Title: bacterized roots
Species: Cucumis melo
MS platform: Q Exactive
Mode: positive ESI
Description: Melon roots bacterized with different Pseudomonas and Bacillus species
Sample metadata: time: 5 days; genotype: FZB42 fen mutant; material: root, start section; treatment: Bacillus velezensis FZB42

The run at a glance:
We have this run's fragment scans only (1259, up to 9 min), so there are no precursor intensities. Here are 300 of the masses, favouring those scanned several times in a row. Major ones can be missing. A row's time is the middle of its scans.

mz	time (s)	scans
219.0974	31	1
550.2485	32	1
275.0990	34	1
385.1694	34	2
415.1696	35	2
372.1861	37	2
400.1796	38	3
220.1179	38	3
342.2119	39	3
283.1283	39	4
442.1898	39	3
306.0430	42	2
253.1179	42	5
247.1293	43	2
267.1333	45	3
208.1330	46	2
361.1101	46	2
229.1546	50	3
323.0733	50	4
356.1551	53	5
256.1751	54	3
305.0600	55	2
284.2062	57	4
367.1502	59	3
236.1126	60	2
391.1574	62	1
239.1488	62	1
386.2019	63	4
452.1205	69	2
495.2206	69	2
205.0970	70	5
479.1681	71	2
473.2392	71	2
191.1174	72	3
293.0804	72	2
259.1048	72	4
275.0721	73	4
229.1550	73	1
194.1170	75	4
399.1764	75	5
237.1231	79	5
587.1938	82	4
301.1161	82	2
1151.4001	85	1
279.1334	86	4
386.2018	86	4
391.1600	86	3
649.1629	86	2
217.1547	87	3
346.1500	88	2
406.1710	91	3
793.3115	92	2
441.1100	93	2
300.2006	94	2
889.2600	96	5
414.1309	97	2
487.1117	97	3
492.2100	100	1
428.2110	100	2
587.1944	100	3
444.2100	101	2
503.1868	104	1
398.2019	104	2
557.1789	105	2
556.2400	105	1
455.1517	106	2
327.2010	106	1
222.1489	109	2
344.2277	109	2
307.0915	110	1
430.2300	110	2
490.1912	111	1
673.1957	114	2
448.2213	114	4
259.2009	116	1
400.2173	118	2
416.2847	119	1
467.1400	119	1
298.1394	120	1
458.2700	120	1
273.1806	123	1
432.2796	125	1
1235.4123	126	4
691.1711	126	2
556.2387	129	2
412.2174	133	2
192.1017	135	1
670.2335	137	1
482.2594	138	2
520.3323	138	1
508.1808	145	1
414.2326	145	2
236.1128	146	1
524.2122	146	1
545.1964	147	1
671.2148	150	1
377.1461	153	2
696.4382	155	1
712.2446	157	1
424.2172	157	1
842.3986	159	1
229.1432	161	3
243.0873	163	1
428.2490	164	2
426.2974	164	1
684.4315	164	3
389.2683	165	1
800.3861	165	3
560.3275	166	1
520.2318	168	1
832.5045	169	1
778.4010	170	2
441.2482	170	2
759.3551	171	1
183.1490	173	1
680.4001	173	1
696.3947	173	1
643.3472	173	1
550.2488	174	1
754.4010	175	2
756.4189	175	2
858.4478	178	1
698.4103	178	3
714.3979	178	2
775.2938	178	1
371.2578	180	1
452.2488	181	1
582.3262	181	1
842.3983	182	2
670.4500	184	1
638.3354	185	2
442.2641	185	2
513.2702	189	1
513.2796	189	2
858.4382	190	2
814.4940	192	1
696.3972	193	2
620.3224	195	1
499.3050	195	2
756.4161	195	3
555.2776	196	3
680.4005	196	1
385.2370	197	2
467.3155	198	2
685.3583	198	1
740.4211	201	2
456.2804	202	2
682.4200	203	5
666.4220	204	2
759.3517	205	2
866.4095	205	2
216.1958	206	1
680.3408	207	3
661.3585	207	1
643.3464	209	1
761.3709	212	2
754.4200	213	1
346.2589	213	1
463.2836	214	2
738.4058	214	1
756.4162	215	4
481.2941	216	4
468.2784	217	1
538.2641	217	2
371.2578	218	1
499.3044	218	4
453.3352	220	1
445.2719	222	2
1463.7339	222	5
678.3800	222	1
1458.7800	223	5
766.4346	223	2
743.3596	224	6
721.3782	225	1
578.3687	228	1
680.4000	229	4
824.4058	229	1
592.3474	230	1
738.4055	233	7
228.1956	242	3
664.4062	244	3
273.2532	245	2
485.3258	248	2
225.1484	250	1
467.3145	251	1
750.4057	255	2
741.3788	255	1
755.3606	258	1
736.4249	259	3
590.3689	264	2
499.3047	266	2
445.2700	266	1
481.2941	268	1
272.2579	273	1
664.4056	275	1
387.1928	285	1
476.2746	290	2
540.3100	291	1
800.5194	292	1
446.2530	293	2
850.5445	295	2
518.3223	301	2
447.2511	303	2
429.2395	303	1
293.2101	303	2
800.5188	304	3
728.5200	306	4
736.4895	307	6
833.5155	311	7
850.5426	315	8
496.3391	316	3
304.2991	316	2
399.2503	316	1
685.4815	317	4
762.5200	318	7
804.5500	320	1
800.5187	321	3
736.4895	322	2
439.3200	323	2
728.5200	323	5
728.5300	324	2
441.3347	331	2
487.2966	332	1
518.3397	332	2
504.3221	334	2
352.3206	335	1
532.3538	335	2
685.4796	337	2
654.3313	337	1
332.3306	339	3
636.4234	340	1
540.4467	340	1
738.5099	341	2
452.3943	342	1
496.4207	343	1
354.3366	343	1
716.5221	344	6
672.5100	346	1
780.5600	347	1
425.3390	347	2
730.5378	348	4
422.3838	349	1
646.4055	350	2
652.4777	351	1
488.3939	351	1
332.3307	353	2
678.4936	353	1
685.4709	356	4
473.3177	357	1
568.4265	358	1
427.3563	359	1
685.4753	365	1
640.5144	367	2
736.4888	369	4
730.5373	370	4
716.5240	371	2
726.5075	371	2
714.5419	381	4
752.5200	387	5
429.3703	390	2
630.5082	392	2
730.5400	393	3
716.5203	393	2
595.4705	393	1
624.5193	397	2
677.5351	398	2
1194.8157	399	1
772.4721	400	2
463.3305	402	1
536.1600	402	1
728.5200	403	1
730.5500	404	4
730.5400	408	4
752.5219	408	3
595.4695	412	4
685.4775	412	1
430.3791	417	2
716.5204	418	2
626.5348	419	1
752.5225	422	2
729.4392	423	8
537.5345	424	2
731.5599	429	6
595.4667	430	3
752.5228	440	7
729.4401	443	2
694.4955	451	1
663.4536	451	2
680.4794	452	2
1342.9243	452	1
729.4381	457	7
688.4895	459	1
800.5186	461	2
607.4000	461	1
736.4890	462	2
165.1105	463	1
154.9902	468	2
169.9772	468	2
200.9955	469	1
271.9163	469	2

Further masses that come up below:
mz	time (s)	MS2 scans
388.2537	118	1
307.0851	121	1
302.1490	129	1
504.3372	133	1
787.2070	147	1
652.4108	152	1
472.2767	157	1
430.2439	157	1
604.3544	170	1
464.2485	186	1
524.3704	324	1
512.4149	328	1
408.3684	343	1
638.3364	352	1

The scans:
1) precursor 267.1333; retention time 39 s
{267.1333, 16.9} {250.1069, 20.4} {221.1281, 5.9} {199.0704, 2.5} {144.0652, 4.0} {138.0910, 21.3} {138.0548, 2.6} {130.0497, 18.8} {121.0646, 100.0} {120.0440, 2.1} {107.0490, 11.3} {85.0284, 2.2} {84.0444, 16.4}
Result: [M+H]+ of C13H18N2O4, probably gamma-glutamyltyramine, NC(CCC(=O)NCCc1ccc(O)cc1)C(=O)O. Confidence 0.71. Likely class: Carboxylic acids and derivatives.
Annotated peaks:
84.0444 C4H6NO+
107.0490 C7H7O+ hydroxybenzyl
121.0646 C8H9O+
130.0497 C5H8NO3+
138.0910 C8H12NO+
221.1281 C12H17N2O2+
250.1069 C13H16NO4+
267.1333 precursor
Possible structures for C13H18N2O4 [M+H]+ (probability):
gamma-glutamyltyramine, NC(CCC(=O)NCCc1ccc(O)cc1)C(=O)O: 0.71
NC(=O)CCC(NCCc1ccc(O)cc1)C(=O)O: 0.03
something else: 0.26

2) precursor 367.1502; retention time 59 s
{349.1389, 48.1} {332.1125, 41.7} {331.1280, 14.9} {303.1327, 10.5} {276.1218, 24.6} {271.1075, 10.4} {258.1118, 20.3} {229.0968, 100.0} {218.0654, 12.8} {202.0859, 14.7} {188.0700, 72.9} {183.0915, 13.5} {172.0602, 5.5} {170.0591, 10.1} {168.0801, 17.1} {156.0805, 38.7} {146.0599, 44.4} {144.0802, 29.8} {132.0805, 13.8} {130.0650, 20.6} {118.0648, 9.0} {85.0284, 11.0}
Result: [M+H]+ of C17H22N2O7. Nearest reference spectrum 1-beta-D-Glucopyranosyl-L-tryptophan, NC(Cc1cn(C2OC(CO)C(O)C(O)C2O)c2ccccc12)C(=O)O; the fit is partial, so an isomer is as likely. Compound class: Nucleosides, nucleotides, and analogues / Nucleoside and nucleotide analogues.
Annotated peaks:
85.0284 C4H5O2+
118.0648 C8H8N+
130.0650 C9H8N+
132.0805 C9H10N+
144.0802 C10H10N+
146.0599 C9H8NO+
156.0805 C11H10N+
168.0801 C12H10N+
170.0591 C11H8NO+
172.0602 C7H10NO4+
183.0915 C12H11N2+
188.0700 C11H10NO2+
202.0859 C12H12NO2+
218.0654 C8H12NO6+
229.0968 C13H13N2O2+
258.1118 C15H16NO3+
276.1218 C15H18NO4+
303.1327 C16H19N2O4+
332.1125 C17H18NO6+

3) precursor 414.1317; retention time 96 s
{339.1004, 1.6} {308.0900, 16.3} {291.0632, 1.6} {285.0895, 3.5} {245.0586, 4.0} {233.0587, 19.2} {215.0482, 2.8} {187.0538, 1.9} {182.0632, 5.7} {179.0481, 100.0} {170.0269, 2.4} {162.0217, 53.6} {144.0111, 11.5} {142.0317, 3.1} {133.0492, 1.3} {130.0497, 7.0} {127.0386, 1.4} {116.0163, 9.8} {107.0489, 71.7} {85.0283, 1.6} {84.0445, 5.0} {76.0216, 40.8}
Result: [M+H]+ of C17H23N3O7S; a weak lead is S-(4-Hydroxybenzyl)glutathione, NC(CCC(=O)NC(CSCc1ccc(O)cc1)C(=O)NCC(=O)O)C(=O)O or something close to it. Confidence 0.59. Likely class: Carboxylic acids and derivatives. A better scan would help confirm this.
Annotated peaks:
76.0216 C2H6NS+
84.0445 C4H6NO+
107.0489 C7H7O+
116.0163 C4H6NOS+
130.0497 C5H8NO3+
144.0111 C5H6NO2S+
162.0217 C5H8NO3S+
182.0632 C9H12NOS+
308.0900 C10H18N3O6S+
Possible structures for C17H23N3O7S [M+H]+ (probability):
S-(4-Hydroxybenzyl)glutathione, NC(CCC(=O)NC(CSCc1ccc(O)cc1)C(=O)NCC(=O)O)C(=O)O: 0.13
NC(CCC(=O)NC(CSCc1ccccc1O)C(=O)NCC(=O)O)C(=O)O: 0.03
something else: 0.84

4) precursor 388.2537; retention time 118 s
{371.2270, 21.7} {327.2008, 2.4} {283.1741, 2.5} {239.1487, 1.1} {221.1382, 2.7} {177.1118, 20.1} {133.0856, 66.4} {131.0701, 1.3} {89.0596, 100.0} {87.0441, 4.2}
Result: Octaethylene glycol, OCCOCCOCCOCCOCCOCCOCCOCCO; C16H34O9, [M+NH4]+. No standard was run. Confidence 0.91. Likely class: Organooxygen compounds.
Annotated peaks:
87.0441 C4H7O2+
89.0596 C4H9O2+
133.0856 C6H13O3+
177.1118 C8H17O4+
371.2270 C16H35O9+
Possible structures for C16H34O9 [M+NH4]+ (probability):
Octaethylene glycol, OCCOCCOCCOCCOCCOCCOCCOCCO: 0.91
something else: 0.09

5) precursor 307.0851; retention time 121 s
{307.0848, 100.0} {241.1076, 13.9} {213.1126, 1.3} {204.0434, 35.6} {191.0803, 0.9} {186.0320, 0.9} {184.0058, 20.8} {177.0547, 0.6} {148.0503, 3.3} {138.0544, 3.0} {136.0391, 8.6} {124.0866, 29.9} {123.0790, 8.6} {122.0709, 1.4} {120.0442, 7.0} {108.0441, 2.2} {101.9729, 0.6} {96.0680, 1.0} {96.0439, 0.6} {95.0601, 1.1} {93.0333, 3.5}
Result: [M+H]+ of C13H14N4O3S, probably Cc1cc(C)nc(NS(=O)(=O)c2ccc(NC=O)cc2)n1. Confidence 0.73. Likely class: Benzene and substituted derivatives.
Annotated peaks:
93.0333 C6H5O+
108.0441 C6H6NO+
120.0442 C7H6NO+
122.0709 C6H8N3+
123.0790 C6H9N3+•
124.0866 C6H10N3+
136.0391 C7H6NO2+
138.0544 C7H8NO2+
148.0503 C7H6N3O+
184.0058 C7H6NO3S+
204.0434 C6H10N3O3S+
241.1076 C13H13N4O+
307.0848 precursor
Possible structures for C13H14N4O3S [M+H]+ (probability):
Cc1cc(C)nc(NS(=O)(=O)c2ccc(NC=O)cc2)n1: 0.73
something else: 0.27

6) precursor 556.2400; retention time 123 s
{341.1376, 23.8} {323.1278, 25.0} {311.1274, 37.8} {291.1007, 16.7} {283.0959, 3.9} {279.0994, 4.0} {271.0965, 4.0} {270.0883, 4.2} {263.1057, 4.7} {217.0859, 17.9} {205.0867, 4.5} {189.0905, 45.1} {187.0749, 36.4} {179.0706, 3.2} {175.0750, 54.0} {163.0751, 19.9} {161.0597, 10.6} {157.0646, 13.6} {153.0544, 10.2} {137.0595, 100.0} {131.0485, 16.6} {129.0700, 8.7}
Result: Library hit: C1(Oc2ccc(C3OCC(C(O)c4ccc(O)c(OC)c4)C3CO)cc2OC)OC(CO)C(O)C(O)C1O; C26H34O12; [M+NH4]+. A positional isomer or stereoisomer could give the same spectrum.
Annotated peaks:
137.0595 C8H9O2+
153.0544 C8H9O3+
157.0646 C11H9O+
163.0751 C10H11O2+
175.0750 C11H11O2+
187.0749 C12H11O2+
189.0905 C12H13O2+
217.0859 C13H13O3+
271.0965 C16H15O4+
291.1007 C19H15O3+

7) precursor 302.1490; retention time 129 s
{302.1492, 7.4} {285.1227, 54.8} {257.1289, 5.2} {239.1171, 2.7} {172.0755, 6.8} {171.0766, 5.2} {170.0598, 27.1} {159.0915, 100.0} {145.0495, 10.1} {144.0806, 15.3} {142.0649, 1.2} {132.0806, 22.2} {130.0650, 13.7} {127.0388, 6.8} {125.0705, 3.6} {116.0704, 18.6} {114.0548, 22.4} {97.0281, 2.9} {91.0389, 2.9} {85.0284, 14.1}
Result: C16H19N3O3, [M+H]+: trp-pro or an isomer (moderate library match). NC(Cc1c[nH]c2ccccc12)C(=O)N1CCCC1C(=O)O. (Organic acids and derivatives / Carboxylic acids and derivatives).
Annotated peaks:
132.0806 C9H10N+
144.0806 C10H10N+
159.0915 C10H11N2+
170.0598 C11H8NO+
257.1289 C15H17N2O2+
285.1227 C16H17N2O3+
302.1492 precursor

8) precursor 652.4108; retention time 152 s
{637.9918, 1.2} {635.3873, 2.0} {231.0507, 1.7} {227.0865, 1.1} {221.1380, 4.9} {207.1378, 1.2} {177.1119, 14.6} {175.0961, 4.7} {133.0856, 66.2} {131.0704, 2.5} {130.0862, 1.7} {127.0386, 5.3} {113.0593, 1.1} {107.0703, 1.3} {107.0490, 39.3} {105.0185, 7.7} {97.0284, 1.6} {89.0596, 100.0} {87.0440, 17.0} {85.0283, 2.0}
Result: [M+NH4]+ of C28H58O15, probably HO-PEG14-OH, OCCOCCOCCOCCOCCOCCOCCOCCOCCOCCOCCOCCOCCOCCO. Confidence 0.83. Likely class: Organooxygen compounds.
Annotated peaks:
87.0440 C4H7O2+
89.0596 C4H9O2+
105.0185 C3H5O4+
107.0490 C7H7O+
127.0386 C6H7O3+
133.0856 C6H13O3+
175.0961 C8H15O4+
177.1119 C8H17O4+
221.1380 C10H21O5+
Possible structures for C28H58O15 [M+NH4]+ (probability):
HO-PEG14-OH, OCCOCCOCCOCCOCCOCCOCCOCCOCCOCCOCCOCCOCCOCCO: 0.83
something else: 0.17

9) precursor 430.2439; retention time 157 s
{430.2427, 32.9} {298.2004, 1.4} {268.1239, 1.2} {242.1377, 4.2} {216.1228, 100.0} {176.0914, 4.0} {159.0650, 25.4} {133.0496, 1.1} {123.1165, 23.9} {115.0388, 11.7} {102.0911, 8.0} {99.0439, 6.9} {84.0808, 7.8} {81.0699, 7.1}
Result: [M+H]+ of C21H35NO8, probably COC(=O)CCC(=O)OCCN1C(C)(C)CC(OC(=O)CCC(=O)OC)CC1(C)C. Confidence 0.78. Likely class: Carboxylic acids and derivatives.
Annotated peaks:
81.0699 C6H9+
84.0808 C5H10N+ tetrahydropyridinium (piperidine type)
99.0439 C5H7O2+
102.0911 C5H12NO+
115.0388 C5H7O3+
123.1165 C9H15+
159.0650 C7H11O4+
216.1228 C10H18NO4+
242.1377 C12H20NO4+
430.2427 precursor
Possible structures for C21H35NO8 [M+H]+ (probability):
COC(=O)CCC(=O)OCCN1C(C)(C)CC(OC(=O)CCC(=O)OC)CC1(C)C: 0.78
something else: 0.22

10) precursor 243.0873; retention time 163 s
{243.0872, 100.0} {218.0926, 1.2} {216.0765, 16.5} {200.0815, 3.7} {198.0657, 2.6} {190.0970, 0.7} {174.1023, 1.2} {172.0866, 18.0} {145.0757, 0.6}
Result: Putatively lumichrome (C12H10N4O2, [M+H]+): Cc1cc2nc3nc(O)nc(O)c3nc2cc1C. Compound class: Organoheterocyclic compounds > Pteridines and derivatives.
Annotated peaks:
172.0866 C10H10N3+
198.0657 C11H8N3O+
200.0815 C11H10N3O+
216.0765 C11H10N3O2+
243.0872 precursor

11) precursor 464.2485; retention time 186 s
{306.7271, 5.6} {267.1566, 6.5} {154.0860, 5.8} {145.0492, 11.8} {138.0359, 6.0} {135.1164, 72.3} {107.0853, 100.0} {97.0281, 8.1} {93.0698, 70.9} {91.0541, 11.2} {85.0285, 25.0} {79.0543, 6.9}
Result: [M+NH4]+ of C21H34O10: CC1(C)C2CC=C(COC3OC(COC4OCC(O)(CO)C4O)C(O)C(O)C3O)C1C2, or an isomer much like it. Confidence 0.94. Likely class: Prenol lipids.
Annotated peaks:
79.0543 C6H7+
85.0285 C4H5O2+
91.0541 C7H7+
93.0698 C7H9+
97.0281 C5H5O2+
107.0853 C8H11+
135.1164 C10H15+
145.0492 C6H9O4+
154.0860 C8H12NO2+
Possible structures for C21H34O10 [M+NH4]+ (probability):
CC1(C)C2CC=C(COC3OC(COC4OC(CO)C(O)C4O)C(O)C(O)C3O)C1C2: 0.09
CC1(C)C2CC=C(COC3OC(COC4OCC(O)(CO)C4O)C(O)C(O)C3O)C1C2: 0.09
CC1(C)C2C=C(COC3OC(COC4OCC(O)(CO)C4O)C(O)C(O)C3O)CC1C2: 0.08
CC1(C)C2CC=C(COC3OC(COC4OCC(O)C(O)C4O)C(O)C(O)C3O)C1C2: 0.05
something else: 0.69

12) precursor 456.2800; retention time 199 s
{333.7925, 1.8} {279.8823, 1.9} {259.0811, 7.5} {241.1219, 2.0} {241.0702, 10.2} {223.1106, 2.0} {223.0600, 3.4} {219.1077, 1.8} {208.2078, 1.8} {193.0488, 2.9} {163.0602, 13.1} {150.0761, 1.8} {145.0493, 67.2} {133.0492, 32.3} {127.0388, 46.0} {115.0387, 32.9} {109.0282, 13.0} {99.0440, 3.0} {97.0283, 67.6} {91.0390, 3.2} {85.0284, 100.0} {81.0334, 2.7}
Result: [M+NH4]+ of C20H38O10; a weak lead is CCCCCCCCOC1OC(COC2OC(C)C(O)C(O)C2O)C(O)C(O)C1O or something close to it. Confidence 0.52. Likely class: Fatty Acyls.
Annotated peaks:
85.0284 C4H5O2+
97.0283 C5H5O2+
109.0282 C6H5O2+
115.0387 C5H7O3+
127.0388 C6H7O3+
133.0492 C5H9O4+
145.0493 C6H9O4+
163.0602 C6H11O5+
241.0702 C11H13O6+

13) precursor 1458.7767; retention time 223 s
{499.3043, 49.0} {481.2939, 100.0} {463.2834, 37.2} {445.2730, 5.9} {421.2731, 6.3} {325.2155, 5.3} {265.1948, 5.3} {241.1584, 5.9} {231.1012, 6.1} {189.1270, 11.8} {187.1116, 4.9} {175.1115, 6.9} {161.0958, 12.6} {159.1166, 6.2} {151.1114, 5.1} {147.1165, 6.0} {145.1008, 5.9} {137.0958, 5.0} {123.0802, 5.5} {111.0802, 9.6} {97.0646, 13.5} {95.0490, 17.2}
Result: [2M+NH4]+ of C38H56O13; a weak lead is Cucurbitacin B 2-O-beta-D-glucoside, CC(=O)OC(C)(C)C=CC(=O)C(C)(O)C1C(O)CC2(C)C3CC=C4C(CC(OC5OC(CO)C(O)C(O)C5O)C(=O)C4(C)C)C3(C)C(=O)CC12C or something close to it. Confidence 0.69. Likely class: Steroids and steroid derivatives. This ion alone may not settle the call.
Annotated peaks:
95.0490 C6H7O+
97.0646 C6H9O+
111.0802 C7H11O+
123.0802 C8H11O+
137.0958 C9H13O+
145.1008 C11H13+
147.1165 C11H15+
151.1114 C10H15O+
159.1166 C12H15+
161.0958 C11H13O+
175.1115 C12H15O+
187.1116 C13H15O+
189.1270 C13H17O+
231.1012 C14H15O3+
241.1584 C17H21O+
265.1948 C20H25+
325.2155 C22H29O2+
421.2731 C28H37O3+
445.2730 C30H37O3+
463.2834 C30H39O4+
481.2939 C30H41O5+
499.3043 C30H43O6+

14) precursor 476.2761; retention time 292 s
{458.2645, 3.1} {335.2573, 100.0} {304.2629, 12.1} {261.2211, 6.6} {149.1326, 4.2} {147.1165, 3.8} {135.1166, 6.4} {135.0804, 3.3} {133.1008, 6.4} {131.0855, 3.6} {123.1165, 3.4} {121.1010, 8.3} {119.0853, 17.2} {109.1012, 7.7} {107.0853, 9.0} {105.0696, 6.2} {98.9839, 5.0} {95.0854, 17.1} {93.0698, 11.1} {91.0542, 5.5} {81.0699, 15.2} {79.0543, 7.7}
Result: Level 3: LPE 18:3 | C23H42NO7P | [M+H]+.
Annotated peaks:
79.0543 C6H7+
81.0699 C6H9+
91.0542 C7H7+
93.0698 C7H9+
95.0854 C7H11+
98.9839 H4O4P+
105.0696 C8H9+
107.0853 C8H11+
109.1012 C8H13+
119.0853 C9H11+
121.1010 C9H13+
133.1008 C10H13+
135.1166 C10H15+
149.1326 C11H17+
261.2211 C18H29O+
304.2629 C20H34NO+
335.2573 C21H35O3+

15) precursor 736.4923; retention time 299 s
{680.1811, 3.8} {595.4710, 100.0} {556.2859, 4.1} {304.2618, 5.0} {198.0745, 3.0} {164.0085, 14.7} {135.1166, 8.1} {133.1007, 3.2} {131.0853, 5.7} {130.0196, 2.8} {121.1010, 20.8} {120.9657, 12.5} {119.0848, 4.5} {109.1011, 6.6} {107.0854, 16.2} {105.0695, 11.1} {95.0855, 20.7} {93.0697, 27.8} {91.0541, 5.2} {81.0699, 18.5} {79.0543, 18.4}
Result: PE 36:6, C41H70NO8P, [M+H]+; phosphatidylethanolamine by its class-specific fragments.
Annotated peaks:
79.0543 C6H7+
81.0699 C6H9+
91.0541 C7H7+
93.0697 C7H9+
95.0855 C7H11+
105.0695 C8H9+
107.0854 C8H11+
109.1011 C8H13+
119.0848 C9H11+
121.1010 C9H13+
131.0853 C10H11+
135.1166 C10H15+
304.2618 C20H34NO+
595.4710 C39H63O4+

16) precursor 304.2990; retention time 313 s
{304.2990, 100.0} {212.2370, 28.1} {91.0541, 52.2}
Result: [M]+ of C21H38N: Benzododecinium, CCCCCCCCCCCC[N+](C)(C)Cc1ccccc1, or an isomer much like it. Confidence 0.97. Likely class: Benzene and substituted derivatives.
Annotated peaks:
91.0541 C7H7+
212.2370 C14H30N+
304.2990 precursor

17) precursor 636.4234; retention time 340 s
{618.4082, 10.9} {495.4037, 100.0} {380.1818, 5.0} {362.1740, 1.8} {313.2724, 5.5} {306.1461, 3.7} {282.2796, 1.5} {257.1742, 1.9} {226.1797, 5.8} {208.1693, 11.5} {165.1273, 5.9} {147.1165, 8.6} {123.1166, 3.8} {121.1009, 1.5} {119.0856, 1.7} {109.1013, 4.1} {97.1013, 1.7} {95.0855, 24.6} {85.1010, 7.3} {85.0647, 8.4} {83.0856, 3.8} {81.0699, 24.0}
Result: A weak lead: PE 27:1;O, C32H62NO9P, [M+H]+. Confidence 0.71.
Annotated peaks:
81.0699 C6H9+
85.0647 C5H9O+
85.1010 C6H13+
95.0855 C7H11+
109.1013 C8H13+
147.1165 C11H15+
165.1273 C11H17O+
208.1693 C13H22NO+
226.1797 C13H24NO2+
313.2724 C19H37O3+
380.1818 C16H31NO7P+
495.4037 C30H55O5+

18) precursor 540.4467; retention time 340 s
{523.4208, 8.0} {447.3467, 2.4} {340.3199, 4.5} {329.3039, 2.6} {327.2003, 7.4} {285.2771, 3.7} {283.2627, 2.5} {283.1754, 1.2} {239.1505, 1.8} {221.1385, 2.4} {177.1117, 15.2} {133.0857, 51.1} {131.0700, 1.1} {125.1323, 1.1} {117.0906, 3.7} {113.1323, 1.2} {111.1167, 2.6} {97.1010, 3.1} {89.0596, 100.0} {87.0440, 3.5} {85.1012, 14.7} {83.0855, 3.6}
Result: [M+NH4]+ of C28H58O8; a weak lead is CCCCCCCCCCCCCCOCCOCCOCCOCCOCCOCCOCCO or something close to it. Confidence 0.52. Likely class: Organooxygen compounds.
Annotated peaks:
85.1012 C6H13+
327.2003 C14H31O8+
523.4208 C28H59O8+

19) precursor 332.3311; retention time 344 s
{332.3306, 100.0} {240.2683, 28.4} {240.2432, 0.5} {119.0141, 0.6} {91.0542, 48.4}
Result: [M]+ of C23H42N: Benzyl-dimethyl-tetradecylammonium, CCCCCCCCCCCCCC[N+](C)(C)Cc1ccccc1, or an isomer much like it. Confidence 0.97. Likely class: Benzene and substituted derivatives.
Annotated peaks:
91.0542 C7H7+
240.2683 C16H34N+
332.3306 precursor

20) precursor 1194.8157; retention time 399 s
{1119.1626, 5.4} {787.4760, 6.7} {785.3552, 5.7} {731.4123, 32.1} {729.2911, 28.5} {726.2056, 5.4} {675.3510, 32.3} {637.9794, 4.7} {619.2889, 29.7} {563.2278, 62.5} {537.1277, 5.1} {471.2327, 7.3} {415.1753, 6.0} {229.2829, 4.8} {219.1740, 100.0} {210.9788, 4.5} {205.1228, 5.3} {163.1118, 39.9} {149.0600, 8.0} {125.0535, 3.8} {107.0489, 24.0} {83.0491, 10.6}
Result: [M+NH4]+ of C73H108O12, probably Antioxidant 1010, CC(C)(C)c1cc(CCC(=O)OCC(COC(=O)CCc2cc(C(C)(C)C)c(O)c(C(C)(C)C)c2)(COC(=O)CCc2cc(C(C)(C)C)c(O)c(C(C)(C)C)c2)COC(=O)CCc2cc(C(C)(C)C)c(O)c(C(C)(C)C)c2)cc(C(C)(C)C)c1O. Confidence 0.85.
Annotated peaks:
83.0491 C5H7O+
107.0489 C7H7O+ hydroxybenzyl
149.0600 C9H9O2+
163.1118 C11H15O+
205.1228 C13H17O2+
219.1740 C15H23O+
415.1753 C23H27O7+
471.2327 C34H31O2+
675.3510 C40H51O9+
729.2911 C41H45O12+
731.4123 C44H59O9+
785.3552 C45H53O12+
787.4760 C48H67O9+
Possible structures for C73H108O12 [M+NH4]+ (probability):
Antioxidant 1010, CC(C)(C)c1cc(CCC(=O)OCC(COC(=O)CCc2cc(C(C)(C)C)c(O)c(C(C)(C)C)c2)(COC(=O)CCc2cc(C(C)(C)C)c(O)c(C(C)(C)C)c2)COC(=O)CCc2cc(C(C)(C)C)c(O)c(C(C)(C)C)c2)cc(C(C)(C)C)c1O: 0.85
something else: 0.15

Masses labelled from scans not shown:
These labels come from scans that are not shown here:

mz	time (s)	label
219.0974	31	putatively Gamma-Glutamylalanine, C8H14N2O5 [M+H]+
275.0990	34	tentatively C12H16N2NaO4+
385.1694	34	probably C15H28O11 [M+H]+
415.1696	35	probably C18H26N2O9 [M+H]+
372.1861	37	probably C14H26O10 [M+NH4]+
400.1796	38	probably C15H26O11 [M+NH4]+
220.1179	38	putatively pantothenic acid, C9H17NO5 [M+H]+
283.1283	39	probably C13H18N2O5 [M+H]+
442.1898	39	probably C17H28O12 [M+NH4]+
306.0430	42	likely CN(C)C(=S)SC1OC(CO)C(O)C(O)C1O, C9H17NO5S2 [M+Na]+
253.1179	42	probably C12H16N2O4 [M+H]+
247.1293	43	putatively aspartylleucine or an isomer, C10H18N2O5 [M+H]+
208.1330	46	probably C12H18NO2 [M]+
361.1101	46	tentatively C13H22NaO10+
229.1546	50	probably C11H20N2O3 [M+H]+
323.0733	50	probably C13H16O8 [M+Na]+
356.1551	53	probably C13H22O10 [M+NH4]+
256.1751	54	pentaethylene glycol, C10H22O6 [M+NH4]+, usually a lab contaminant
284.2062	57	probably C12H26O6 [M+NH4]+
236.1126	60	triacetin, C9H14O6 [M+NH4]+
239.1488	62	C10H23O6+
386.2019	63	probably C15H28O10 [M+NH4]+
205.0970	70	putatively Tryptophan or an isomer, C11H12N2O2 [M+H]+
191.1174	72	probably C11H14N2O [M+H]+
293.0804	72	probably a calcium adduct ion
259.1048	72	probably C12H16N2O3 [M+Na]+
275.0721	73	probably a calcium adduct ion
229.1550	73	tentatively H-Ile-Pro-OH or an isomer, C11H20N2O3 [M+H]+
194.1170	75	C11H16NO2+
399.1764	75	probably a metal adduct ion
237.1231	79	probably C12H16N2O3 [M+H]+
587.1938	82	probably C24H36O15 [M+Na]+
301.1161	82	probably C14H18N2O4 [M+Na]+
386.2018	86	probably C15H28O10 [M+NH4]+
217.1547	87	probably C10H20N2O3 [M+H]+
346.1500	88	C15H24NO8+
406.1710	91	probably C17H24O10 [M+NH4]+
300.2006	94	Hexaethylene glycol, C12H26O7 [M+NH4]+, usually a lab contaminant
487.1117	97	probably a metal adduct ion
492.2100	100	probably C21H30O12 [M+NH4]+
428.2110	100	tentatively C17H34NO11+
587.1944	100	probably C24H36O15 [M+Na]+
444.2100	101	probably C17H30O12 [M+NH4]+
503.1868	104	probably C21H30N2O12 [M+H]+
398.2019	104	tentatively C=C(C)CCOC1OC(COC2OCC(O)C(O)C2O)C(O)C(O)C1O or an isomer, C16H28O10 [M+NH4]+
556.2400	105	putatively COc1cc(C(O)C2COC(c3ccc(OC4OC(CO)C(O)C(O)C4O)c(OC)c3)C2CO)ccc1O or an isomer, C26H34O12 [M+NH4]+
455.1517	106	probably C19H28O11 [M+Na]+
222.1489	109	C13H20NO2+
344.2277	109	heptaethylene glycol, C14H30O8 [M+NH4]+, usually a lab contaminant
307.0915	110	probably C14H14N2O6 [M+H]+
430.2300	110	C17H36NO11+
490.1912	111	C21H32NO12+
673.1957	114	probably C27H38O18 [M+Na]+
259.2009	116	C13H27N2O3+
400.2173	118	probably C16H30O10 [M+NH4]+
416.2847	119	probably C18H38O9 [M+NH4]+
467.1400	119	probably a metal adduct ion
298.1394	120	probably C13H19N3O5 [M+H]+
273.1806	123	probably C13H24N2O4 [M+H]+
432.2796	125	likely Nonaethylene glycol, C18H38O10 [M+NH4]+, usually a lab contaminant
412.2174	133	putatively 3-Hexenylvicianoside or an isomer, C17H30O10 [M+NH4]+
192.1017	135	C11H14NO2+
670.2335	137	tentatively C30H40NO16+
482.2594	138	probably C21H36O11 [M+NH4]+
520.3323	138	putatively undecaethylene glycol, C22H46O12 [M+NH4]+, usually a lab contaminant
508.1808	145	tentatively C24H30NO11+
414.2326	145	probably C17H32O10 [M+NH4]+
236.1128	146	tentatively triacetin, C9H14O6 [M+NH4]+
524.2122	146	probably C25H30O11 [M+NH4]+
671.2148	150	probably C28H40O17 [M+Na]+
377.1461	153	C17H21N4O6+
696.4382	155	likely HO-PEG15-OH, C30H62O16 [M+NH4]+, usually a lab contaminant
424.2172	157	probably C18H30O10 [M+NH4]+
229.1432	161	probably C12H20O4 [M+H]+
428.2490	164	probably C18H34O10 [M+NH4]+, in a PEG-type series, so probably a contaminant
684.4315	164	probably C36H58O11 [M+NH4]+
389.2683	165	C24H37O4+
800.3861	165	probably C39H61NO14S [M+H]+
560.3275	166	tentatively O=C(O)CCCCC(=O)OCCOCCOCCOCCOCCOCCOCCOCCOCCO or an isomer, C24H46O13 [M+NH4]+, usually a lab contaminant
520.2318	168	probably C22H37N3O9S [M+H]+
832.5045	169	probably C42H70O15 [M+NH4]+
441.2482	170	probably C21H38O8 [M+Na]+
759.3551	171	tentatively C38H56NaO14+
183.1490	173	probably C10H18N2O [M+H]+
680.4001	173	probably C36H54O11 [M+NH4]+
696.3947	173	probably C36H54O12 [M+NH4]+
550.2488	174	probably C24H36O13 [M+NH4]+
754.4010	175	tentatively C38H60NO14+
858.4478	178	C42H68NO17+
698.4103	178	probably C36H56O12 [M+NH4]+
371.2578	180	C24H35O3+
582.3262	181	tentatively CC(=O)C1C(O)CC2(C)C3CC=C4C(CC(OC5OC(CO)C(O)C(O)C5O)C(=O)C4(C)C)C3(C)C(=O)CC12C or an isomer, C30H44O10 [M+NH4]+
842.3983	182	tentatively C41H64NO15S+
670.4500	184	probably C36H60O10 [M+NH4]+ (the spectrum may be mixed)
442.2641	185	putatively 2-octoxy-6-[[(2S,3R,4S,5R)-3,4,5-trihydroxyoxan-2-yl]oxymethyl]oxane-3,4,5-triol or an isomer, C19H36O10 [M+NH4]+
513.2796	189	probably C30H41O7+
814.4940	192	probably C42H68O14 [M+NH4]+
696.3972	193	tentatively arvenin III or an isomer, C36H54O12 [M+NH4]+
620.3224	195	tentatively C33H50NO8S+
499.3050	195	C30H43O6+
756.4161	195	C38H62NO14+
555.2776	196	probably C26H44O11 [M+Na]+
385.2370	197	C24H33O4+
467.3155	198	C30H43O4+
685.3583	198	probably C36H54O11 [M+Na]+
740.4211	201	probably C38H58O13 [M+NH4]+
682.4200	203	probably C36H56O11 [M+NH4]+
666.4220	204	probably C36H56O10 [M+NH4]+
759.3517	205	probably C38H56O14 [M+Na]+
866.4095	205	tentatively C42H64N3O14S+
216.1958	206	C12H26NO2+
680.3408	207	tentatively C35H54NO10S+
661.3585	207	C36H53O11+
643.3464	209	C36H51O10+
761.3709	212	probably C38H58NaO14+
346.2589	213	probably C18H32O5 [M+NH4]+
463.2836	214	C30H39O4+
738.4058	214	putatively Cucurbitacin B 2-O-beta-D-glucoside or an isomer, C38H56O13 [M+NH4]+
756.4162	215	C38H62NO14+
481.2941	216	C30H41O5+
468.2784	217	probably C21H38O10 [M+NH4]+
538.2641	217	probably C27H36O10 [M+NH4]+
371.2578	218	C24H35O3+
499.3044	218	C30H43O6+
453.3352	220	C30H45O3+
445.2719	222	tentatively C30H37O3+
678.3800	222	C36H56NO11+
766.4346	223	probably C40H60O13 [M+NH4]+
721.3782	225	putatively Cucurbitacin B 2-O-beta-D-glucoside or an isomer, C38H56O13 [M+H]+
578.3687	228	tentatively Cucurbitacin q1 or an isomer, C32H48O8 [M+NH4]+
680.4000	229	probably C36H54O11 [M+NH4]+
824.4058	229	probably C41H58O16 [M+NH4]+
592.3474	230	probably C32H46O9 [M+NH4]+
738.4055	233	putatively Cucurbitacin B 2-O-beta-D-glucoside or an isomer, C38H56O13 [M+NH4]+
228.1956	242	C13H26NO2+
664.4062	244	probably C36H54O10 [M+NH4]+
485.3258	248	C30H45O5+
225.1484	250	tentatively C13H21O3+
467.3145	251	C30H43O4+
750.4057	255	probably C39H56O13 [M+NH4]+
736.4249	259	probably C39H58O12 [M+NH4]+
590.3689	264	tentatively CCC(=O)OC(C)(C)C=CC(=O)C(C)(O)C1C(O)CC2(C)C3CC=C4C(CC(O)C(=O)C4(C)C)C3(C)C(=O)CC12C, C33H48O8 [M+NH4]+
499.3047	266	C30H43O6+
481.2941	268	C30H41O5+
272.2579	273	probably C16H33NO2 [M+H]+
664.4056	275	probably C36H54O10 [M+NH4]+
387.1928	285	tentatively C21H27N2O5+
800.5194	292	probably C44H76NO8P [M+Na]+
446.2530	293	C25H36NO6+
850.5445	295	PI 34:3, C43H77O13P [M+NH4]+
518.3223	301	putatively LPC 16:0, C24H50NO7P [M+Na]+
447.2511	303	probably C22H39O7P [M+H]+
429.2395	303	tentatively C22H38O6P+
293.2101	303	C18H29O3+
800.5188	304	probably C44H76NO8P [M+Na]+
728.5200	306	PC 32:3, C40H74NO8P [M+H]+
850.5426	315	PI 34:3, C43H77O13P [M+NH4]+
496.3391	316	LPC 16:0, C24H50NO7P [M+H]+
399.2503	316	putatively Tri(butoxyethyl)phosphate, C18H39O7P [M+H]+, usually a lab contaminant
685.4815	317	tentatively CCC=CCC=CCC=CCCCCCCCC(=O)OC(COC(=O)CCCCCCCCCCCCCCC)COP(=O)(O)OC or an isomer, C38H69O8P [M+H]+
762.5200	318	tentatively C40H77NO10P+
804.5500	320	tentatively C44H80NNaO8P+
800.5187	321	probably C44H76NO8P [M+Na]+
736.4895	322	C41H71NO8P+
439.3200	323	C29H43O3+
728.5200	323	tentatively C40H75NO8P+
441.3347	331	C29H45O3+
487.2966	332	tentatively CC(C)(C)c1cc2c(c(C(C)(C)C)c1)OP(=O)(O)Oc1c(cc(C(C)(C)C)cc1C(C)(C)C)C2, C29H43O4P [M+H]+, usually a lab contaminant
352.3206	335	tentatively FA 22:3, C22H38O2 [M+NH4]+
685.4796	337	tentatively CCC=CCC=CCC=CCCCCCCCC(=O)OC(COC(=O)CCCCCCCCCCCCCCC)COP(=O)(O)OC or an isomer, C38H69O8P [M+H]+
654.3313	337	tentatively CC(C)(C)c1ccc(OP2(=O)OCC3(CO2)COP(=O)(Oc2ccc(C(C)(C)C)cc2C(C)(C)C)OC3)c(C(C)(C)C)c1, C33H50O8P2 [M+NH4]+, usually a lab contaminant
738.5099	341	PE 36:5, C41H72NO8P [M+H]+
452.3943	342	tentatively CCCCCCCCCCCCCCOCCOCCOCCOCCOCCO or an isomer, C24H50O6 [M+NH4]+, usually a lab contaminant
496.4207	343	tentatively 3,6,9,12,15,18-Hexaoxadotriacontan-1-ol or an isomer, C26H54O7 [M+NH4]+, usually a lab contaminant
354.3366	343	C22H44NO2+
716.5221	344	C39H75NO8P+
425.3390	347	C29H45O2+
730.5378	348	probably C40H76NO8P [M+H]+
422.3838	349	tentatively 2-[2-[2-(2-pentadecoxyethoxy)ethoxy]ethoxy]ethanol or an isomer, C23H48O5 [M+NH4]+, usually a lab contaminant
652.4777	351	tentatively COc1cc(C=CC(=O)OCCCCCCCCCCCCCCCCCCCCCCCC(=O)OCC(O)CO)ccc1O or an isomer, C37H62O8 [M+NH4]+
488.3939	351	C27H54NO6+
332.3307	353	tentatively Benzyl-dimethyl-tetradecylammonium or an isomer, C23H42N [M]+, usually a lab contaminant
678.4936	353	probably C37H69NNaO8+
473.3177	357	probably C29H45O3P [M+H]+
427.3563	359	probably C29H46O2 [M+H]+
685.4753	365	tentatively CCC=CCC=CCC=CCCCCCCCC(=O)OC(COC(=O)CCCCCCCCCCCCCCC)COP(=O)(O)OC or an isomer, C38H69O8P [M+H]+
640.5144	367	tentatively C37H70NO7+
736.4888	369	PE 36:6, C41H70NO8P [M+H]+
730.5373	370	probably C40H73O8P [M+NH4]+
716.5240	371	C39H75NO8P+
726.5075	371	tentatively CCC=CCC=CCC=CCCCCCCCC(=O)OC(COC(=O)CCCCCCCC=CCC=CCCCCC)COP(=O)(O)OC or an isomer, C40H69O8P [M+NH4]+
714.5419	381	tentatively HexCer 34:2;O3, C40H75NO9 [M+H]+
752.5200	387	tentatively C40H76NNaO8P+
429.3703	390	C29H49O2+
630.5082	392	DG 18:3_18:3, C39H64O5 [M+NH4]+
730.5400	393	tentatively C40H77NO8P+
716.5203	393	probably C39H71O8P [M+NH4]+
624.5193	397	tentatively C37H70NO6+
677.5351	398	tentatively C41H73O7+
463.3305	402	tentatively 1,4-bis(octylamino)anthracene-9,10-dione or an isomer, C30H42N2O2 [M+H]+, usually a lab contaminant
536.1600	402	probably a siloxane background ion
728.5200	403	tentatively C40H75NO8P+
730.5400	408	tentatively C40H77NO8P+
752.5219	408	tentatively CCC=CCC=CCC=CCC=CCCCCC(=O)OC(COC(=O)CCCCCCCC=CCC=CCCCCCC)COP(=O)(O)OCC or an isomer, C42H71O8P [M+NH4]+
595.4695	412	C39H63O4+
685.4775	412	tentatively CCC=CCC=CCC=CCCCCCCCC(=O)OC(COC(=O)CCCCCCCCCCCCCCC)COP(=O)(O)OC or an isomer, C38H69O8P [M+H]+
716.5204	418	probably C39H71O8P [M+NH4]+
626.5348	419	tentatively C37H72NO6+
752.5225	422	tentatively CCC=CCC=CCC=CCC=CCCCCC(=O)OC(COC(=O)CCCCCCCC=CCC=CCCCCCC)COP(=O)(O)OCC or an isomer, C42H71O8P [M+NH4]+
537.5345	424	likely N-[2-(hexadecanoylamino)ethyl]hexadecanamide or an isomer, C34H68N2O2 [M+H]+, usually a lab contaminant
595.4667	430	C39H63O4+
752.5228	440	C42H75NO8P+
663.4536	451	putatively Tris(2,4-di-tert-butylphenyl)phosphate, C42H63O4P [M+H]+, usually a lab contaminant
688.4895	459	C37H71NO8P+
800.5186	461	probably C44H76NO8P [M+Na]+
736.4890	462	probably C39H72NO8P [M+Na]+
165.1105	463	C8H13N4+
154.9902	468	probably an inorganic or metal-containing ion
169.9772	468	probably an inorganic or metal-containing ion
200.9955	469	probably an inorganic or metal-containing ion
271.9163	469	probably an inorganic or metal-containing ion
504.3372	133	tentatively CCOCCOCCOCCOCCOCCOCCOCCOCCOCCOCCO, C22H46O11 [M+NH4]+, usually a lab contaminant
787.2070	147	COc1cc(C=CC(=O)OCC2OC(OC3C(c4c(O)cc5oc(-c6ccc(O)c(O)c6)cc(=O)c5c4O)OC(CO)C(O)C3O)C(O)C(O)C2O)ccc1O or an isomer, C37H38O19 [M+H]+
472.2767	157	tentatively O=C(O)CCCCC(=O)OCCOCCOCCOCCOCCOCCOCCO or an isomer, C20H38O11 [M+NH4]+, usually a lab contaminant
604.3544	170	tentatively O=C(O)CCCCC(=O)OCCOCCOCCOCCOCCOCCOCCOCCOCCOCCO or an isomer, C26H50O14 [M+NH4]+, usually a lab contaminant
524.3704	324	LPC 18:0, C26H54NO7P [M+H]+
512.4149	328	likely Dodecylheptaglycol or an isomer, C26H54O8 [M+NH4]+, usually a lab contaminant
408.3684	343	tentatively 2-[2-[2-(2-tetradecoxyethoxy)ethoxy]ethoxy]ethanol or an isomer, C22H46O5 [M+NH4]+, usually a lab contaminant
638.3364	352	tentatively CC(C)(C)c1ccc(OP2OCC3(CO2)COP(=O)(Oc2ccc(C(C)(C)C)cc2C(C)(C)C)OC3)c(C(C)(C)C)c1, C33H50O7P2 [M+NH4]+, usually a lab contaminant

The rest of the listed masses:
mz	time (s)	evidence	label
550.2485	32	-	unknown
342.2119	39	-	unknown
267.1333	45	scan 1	likely gamma-glutamyltyramine, C13H18N2O4 [M+H]+
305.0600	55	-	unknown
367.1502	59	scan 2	tentatively 1-beta-D-Glucopyranosyl-L-tryptophan or an isomer, C17H22N2O7 [M+H]+
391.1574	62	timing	probably [M+Na]+ of the molecule that gives 386.2019 (C15H28O10)
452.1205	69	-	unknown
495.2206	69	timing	probably [2M+Na]+ of the molecule that gives 259.1048 (C12H16N2O3)
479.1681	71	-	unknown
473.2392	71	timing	probably [2M+H]+ of the molecule that gives 259.1048 (C12H16N2O3)
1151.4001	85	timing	probably [2M+Na]+ of the molecule that gives 587.1938 (C24H36O15)
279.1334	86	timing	probably [M+H]+ of the molecule that gives 301.1161 (C14H18N2O4)
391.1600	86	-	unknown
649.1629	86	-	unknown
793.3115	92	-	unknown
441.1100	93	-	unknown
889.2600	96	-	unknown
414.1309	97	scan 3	tentatively S-(4-Hydroxybenzyl)glutathione or an isomer, C17H23N3O7S [M+H]+
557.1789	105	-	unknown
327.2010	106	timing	probably [M+H]+ of the molecule that gives 344.2277 (heptaethylene glycol), usually a lab contaminant
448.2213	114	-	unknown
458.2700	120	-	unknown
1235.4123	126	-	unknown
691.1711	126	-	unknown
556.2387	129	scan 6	putatively COc1cc(C(O)C2COC(c3ccc(OC4OC(CO)C(O)C(O)C4O)c(OC)c3)C2CO)ccc1O or an isomer, C26H34O12 [M+NH4]+
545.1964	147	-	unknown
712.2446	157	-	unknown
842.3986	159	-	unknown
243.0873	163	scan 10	putatively lumichrome, C12H10N4O2 [M+H]+
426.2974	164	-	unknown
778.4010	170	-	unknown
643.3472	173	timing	probably [M+H-2H2O]+ of the molecule that gives 696.3947 (C36H54O12)
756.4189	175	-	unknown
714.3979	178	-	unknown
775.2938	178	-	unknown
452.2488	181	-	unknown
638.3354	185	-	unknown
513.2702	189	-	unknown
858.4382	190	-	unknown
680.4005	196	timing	probably [M+NH4]+ of the molecule that gives 685.3583 (C36H54O11)
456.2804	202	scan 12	tentatively CCCCCCCCOC1OC(COC2OC(C)C(O)C(O)C2O)C(O)C(O)C1O or an isomer, C20H38O10 [M+NH4]+
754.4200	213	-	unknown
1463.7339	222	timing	probably [2M+Na]+ of the molecule that gives 721.3782 (putatively Cucurbitacin B 2-O-beta-D-glucoside or an isomer)
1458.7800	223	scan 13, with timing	probably [2M+NH4]+ of the molecule that gives 721.3782 (putatively Cucurbitacin B 2-O-beta-D-glucoside or an isomer)
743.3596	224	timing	probably [M+Na]+ of the molecule that gives 721.3782 (putatively Cucurbitacin B 2-O-beta-D-glucoside or an isomer)
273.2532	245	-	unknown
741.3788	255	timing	probably [M+Na]+ of the molecule that gives 736.4249 (C39H58O12)
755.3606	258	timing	probably [M+Na]+ of the molecule that gives 750.4057 (C39H56O13)
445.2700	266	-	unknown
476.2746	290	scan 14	LPE 18:3, C23H42NO7P [M+H]+
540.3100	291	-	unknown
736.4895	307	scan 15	PE 36:6, C41H70NO8P [M+H]+
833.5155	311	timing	probably [M+H]+ of the molecule that gives 850.5426 (PI 34:3)
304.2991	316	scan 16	Benzododecinium or an isomer, C21H38N [M]+, usually a lab contaminant
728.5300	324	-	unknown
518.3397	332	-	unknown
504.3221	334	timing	probably [M+NH4]+ of the molecule that gives 487.2966 (C29H43O4P), usually a lab contaminant
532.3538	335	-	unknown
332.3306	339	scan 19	Benzyl-dimethyl-tetradecylammonium or an isomer, C23H42N [M]+, usually a lab contaminant
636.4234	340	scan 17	tentatively PE 27:1;O, C32H62NO9P [M+H]+
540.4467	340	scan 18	tentatively CCCCCCCCCCCCCCOCCOCCOCCOCCOCCOCCOCCO or an isomer, C28H58O8 [M+NH4]+, usually a lab contaminant
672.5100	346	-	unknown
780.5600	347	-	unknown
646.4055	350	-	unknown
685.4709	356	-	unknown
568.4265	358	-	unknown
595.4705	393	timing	probably [M+H-H2O]+ of the molecule that gives 630.5082 (DG 18:3_18:3)
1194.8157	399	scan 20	likely Antioxidant 1010, C73H108O12 [M+NH4]+, usually a lab contaminant
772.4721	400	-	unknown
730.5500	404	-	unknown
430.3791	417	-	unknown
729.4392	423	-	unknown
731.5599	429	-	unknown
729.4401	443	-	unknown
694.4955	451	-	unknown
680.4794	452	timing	probably [M+NH4]+ of the molecule that gives 663.4536 (putatively Tris(2,4-di-tert-butylphenyl)phosphate), usually a lab contaminant
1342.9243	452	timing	probably [2M+NH4]+ of the molecule that gives 663.4536 (putatively Tris(2,4-di-tert-butylphenyl)phosphate), usually a lab contaminant
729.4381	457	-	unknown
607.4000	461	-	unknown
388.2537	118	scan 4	Octaethylene glycol, C16H34O9 [M+NH4]+, usually a lab contaminant
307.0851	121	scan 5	likely Cc1cc(C)nc(NS(=O)(=O)c2ccc(NC=O)cc2)n1, C13H14N4O3S [M+H]+
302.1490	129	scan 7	tentatively trp-pro or an isomer, C16H19N3O3 [M+H]+
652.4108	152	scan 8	likely HO-PEG14-OH, C28H58O15 [M+NH4]+, usually a lab contaminant
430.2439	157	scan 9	likely COC(=O)CCC(=O)OCCN1C(C)(C)CC(OC(=O)CCC(=O)OC)CC1(C)C, C21H35NO8 [M+H]+, usually a lab contaminant
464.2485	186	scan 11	CC1(C)C2CC=C(COC3OC(COC4OCC(O)(CO)C4O)C(O)C(O)C3O)C1C2 or an isomer, C21H34O10 [M+NH4]+

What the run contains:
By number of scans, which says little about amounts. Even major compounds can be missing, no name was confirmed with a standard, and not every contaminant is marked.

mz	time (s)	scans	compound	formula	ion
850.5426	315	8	PI 34:3	C43H77O13P	[M+NH4]+
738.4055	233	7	putatively Cucurbitacin B 2-O-beta-D-glucoside or an isomer	C38H56O13	[M+NH4]+
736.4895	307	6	PE 36:6	C41H70NO8P	[M+H]+
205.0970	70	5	putatively Tryptophan or an isomer	C11H12N2O2	[M+H]+
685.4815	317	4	tentatively CCC=CCC=CCC=CCCCCCCCC(=O)OC(COC(=O)CCCCCCCCCCCCCCC)COP(=O)(O)OC or an isomer	C38H69O8P	[M+H]+
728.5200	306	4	PC 32:3	C40H74NO8P	[M+H]+
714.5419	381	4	tentatively HexCer 34:2;O3	C40H75NO9	[M+H]+
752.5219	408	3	tentatively CCC=CCC=CCC=CCC=CCCCCC(=O)OC(COC(=O)CCCCCCCC=CCC=CCCCCCC)COP(=O)(O)OCC or an isomer	C42H71O8P	[M+NH4]+
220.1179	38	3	putatively pantothenic acid	C9H17NO5	[M+H]+
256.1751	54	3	pentaethylene glycol, usually a lab contaminant	C10H22O6	[M+NH4]+
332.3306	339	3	Benzyl-dimethyl-tetradecylammonium or an isomer, usually a lab contaminant	C23H42N	[M]+
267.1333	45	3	likely gamma-glutamyltyramine	C13H18N2O4	[M+H]+
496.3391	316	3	LPC 16:0	C24H50NO7P	[M+H]+
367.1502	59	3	tentatively 1-beta-D-Glucopyranosyl-L-tryptophan or an isomer	C17H22N2O7	[M+H]+
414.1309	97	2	tentatively S-(4-Hydroxybenzyl)glutathione or an isomer	C17H23N3O7S	[M+H]+
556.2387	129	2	putatively COc1cc(C(O)C2COC(c3ccc(OC4OC(CO)C(O)C(O)C4O)c(OC)c3)C2CO)ccc1O or an isomer	C26H34O12	[M+NH4]+
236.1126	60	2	triacetin	C9H14O6	[M+NH4]+
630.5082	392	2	DG 18:3_18:3	C39H64O5	[M+NH4]+
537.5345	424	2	likely N-[2-(hexadecanoylamino)ethyl]hexadecanamide or an isomer, usually a lab contaminant	C34H68N2O2	[M+H]+
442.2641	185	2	putatively 2-octoxy-6-[[(2S,3R,4S,5R)-3,4,5-trihydroxyoxan-2-yl]oxymethyl]oxane-3,4,5-triol or an isomer	C19H36O10	[M+NH4]+
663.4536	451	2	putatively Tris(2,4-di-tert-butylphenyl)phosphate, usually a lab contaminant	C42H63O4P	[M+H]+
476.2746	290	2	LPE 18:3	C23H42NO7P	[M+H]+
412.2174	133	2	putatively 3-Hexenylvicianoside or an isomer	C17H30O10	[M+NH4]+
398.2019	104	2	tentatively C=C(C)CCOC1OC(COC2OCC(O)C(O)C2O)C(O)C(O)C1O or an isomer	C16H28O10	[M+NH4]+
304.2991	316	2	Benzododecinium or an isomer, usually a lab contaminant	C21H38N	[M]+
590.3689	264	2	tentatively CCC(=O)OC(C)(C)C=CC(=O)C(C)(O)C1C(O)CC2(C)C3CC=C4C(CC(O)C(=O)C4(C)C)C3(C)C(=O)CC12C	C33H48O8	[M+NH4]+
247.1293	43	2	putatively aspartylleucine or an isomer	C10H18N2O5	[M+H]+
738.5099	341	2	PE 36:5	C41H72NO8P	[M+H]+
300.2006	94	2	Hexaethylene glycol, usually a lab contaminant	C12H26O7	[M+NH4]+
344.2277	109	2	heptaethylene glycol, usually a lab contaminant	C14H30O8	[M+NH4]+
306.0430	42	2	likely CN(C)C(=S)SC1OC(CO)C(O)C(O)C1O	C9H17NO5S2	[M+Na]+
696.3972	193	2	tentatively arvenin III or an isomer	C36H54O12	[M+NH4]+
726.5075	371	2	tentatively CCC=CCC=CCC=CCCCCCCCC(=O)OC(COC(=O)CCCCCCCC=CCC=CCCCCC)COP(=O)(O)OC or an isomer	C40H69O8P	[M+NH4]+
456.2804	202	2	tentatively CCCCCCCCOC1OC(COC2OC(C)C(O)C(O)C2O)C(O)C(O)C1O or an isomer	C20H38O10	[M+NH4]+
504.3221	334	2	tentatively CC(C)(C)c1cc2c(c(C(C)(C)C)c1)OP(=O)(O)Oc1c(cc(C(C)(C)C)cc1C(C)(C)C)C2, usually a lab contaminant	C29H43O4P	probably [M+NH4]+
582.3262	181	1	tentatively CC(=O)C1C(O)CC2(C)C3CC=C4C(CC(OC5OC(CO)C(O)C(O)C5O)C(=O)C4(C)C)C3(C)C(=O)CC12C or an isomer	C30H44O10	[M+NH4]+
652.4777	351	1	tentatively COc1cc(C=CC(=O)OCCCCCCCCCCCCCCCCCCCCCCCC(=O)OCC(O)CO)ccc1O or an isomer	C37H62O8	[M+NH4]+
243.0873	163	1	putatively lumichrome	C12H10N4O2	[M+H]+
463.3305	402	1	tentatively 1,4-bis(octylamino)anthracene-9,10-dione or an isomer, usually a lab contaminant	C30H42N2O2	[M+H]+
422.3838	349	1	tentatively 2-[2-[2-(2-pentadecoxyethoxy)ethoxy]ethoxy]ethanol or an isomer, usually a lab contaminant	C23H48O5	[M+NH4]+
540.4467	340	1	tentatively CCCCCCCCCCCCCCOCCOCCOCCOCCOCCOCCOCCO or an isomer, usually a lab contaminant	C28H58O8	[M+NH4]+
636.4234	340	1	tentatively PE 27:1;O	C32H62NO9P	[M+H]+
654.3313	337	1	tentatively CC(C)(C)c1ccc(OP2(=O)OCC3(CO2)COP(=O)(Oc2ccc(C(C)(C)C)cc2C(C)(C)C)OC3)c(C(C)(C)C)c1, usually a lab contaminant	C33H50O8P2	[M+NH4]+
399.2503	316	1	putatively Tri(butoxyethyl)phosphate, usually a lab contaminant	C18H39O7P	[M+H]+
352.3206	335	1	tentatively FA 22:3	C22H38O2	[M+NH4]+
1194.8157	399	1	likely Antioxidant 1010, usually a lab contaminant	C73H108O12	[M+NH4]+
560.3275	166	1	tentatively O=C(O)CCCCC(=O)OCCOCCOCCOCCOCCOCCOCCOCCOCCO or an isomer, usually a lab contaminant	C24H46O13	[M+NH4]+
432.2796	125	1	likely Nonaethylene glycol, usually a lab contaminant	C18H38O10	[M+NH4]+
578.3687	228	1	tentatively Cucurbitacin q1 or an isomer	C32H48O8	[M+NH4]+
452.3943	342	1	tentatively CCCCCCCCCCCCCCOCCOCCOCCOCCOCCO or an isomer, usually a lab contaminant	C24H50O6	[M+NH4]+
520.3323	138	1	putatively undecaethylene glycol, usually a lab contaminant	C22H46O12	[M+NH4]+
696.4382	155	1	likely HO-PEG15-OH, usually a lab contaminant	C30H62O16	[M+NH4]+
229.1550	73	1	tentatively H-Ile-Pro-OH or an isomer	C11H20N2O3	[M+H]+
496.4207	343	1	tentatively 3,6,9,12,15,18-Hexaoxadotriacontan-1-ol or an isomer, usually a lab contaminant	C26H54O7	[M+NH4]+
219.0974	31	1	putatively Gamma-Glutamylalanine	C8H14N2O5	[M+H]+
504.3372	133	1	tentatively CCOCCOCCOCCOCCOCCOCCOCCOCCOCCOCCO, usually a lab contaminant	C22H46O11	[M+NH4]+
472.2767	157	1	tentatively O=C(O)CCCCC(=O)OCCOCCOCCOCCOCCOCCOCCO or an isomer, usually a lab contaminant	C20H38O11	[M+NH4]+
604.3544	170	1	tentatively O=C(O)CCCCC(=O)OCCOCCOCCOCCOCCOCCOCCOCCOCCOCCO or an isomer, usually a lab contaminant	C26H50O14	[M+NH4]+
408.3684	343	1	tentatively 2-[2-[2-(2-tetradecoxyethoxy)ethoxy]ethoxy]ethanol or an isomer, usually a lab contaminant	C22H46O5	[M+NH4]+
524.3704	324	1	LPC 18:0	C26H54NO7P	[M+H]+
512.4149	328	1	likely Dodecylheptaglycol or an isomer, usually a lab contaminant	C26H54O8	[M+NH4]+
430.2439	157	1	likely COC(=O)CCC(=O)OCCN1C(C)(C)CC(OC(=O)CCC(=O)OC)CC1(C)C, usually a lab contaminant	C21H35NO8	[M+H]+
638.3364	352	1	tentatively CC(C)(C)c1ccc(OP2OCC3(CO2)COP(=O)(Oc2ccc(C(C)(C)C)cc2C(C)(C)C)OC3)c(C(C)(C)C)c1, usually a lab contaminant	C33H50O7P2	[M+NH4]+
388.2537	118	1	Octaethylene glycol, usually a lab contaminant	C16H34O9	[M+NH4]+
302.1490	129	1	tentatively trp-pro or an isomer	C16H19N3O3	[M+H]+
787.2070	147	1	COc1cc(C=CC(=O)OCC2OC(OC3C(c4c(O)cc5oc(-c6ccc(O)c(O)c6)cc(=O)c5c4O)OC(CO)C(O)C3O)C(O)C(O)C2O)ccc1O or an isomer	C37H38O19	[M+H]+
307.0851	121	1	likely Cc1cc(C)nc(NS(=O)(=O)c2ccc(NC=O)cc2)n1	C13H14N4O3S	[M+H]+
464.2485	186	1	CC1(C)C2CC=C(COC3OC(COC4OCC(O)(CO)C4O)C(O)C(O)C3O)C1C2 or an isomer	C21H34O10	[M+NH4]+
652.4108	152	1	likely HO-PEG14-OH, usually a lab contaminant	C28H58O15	[M+NH4]+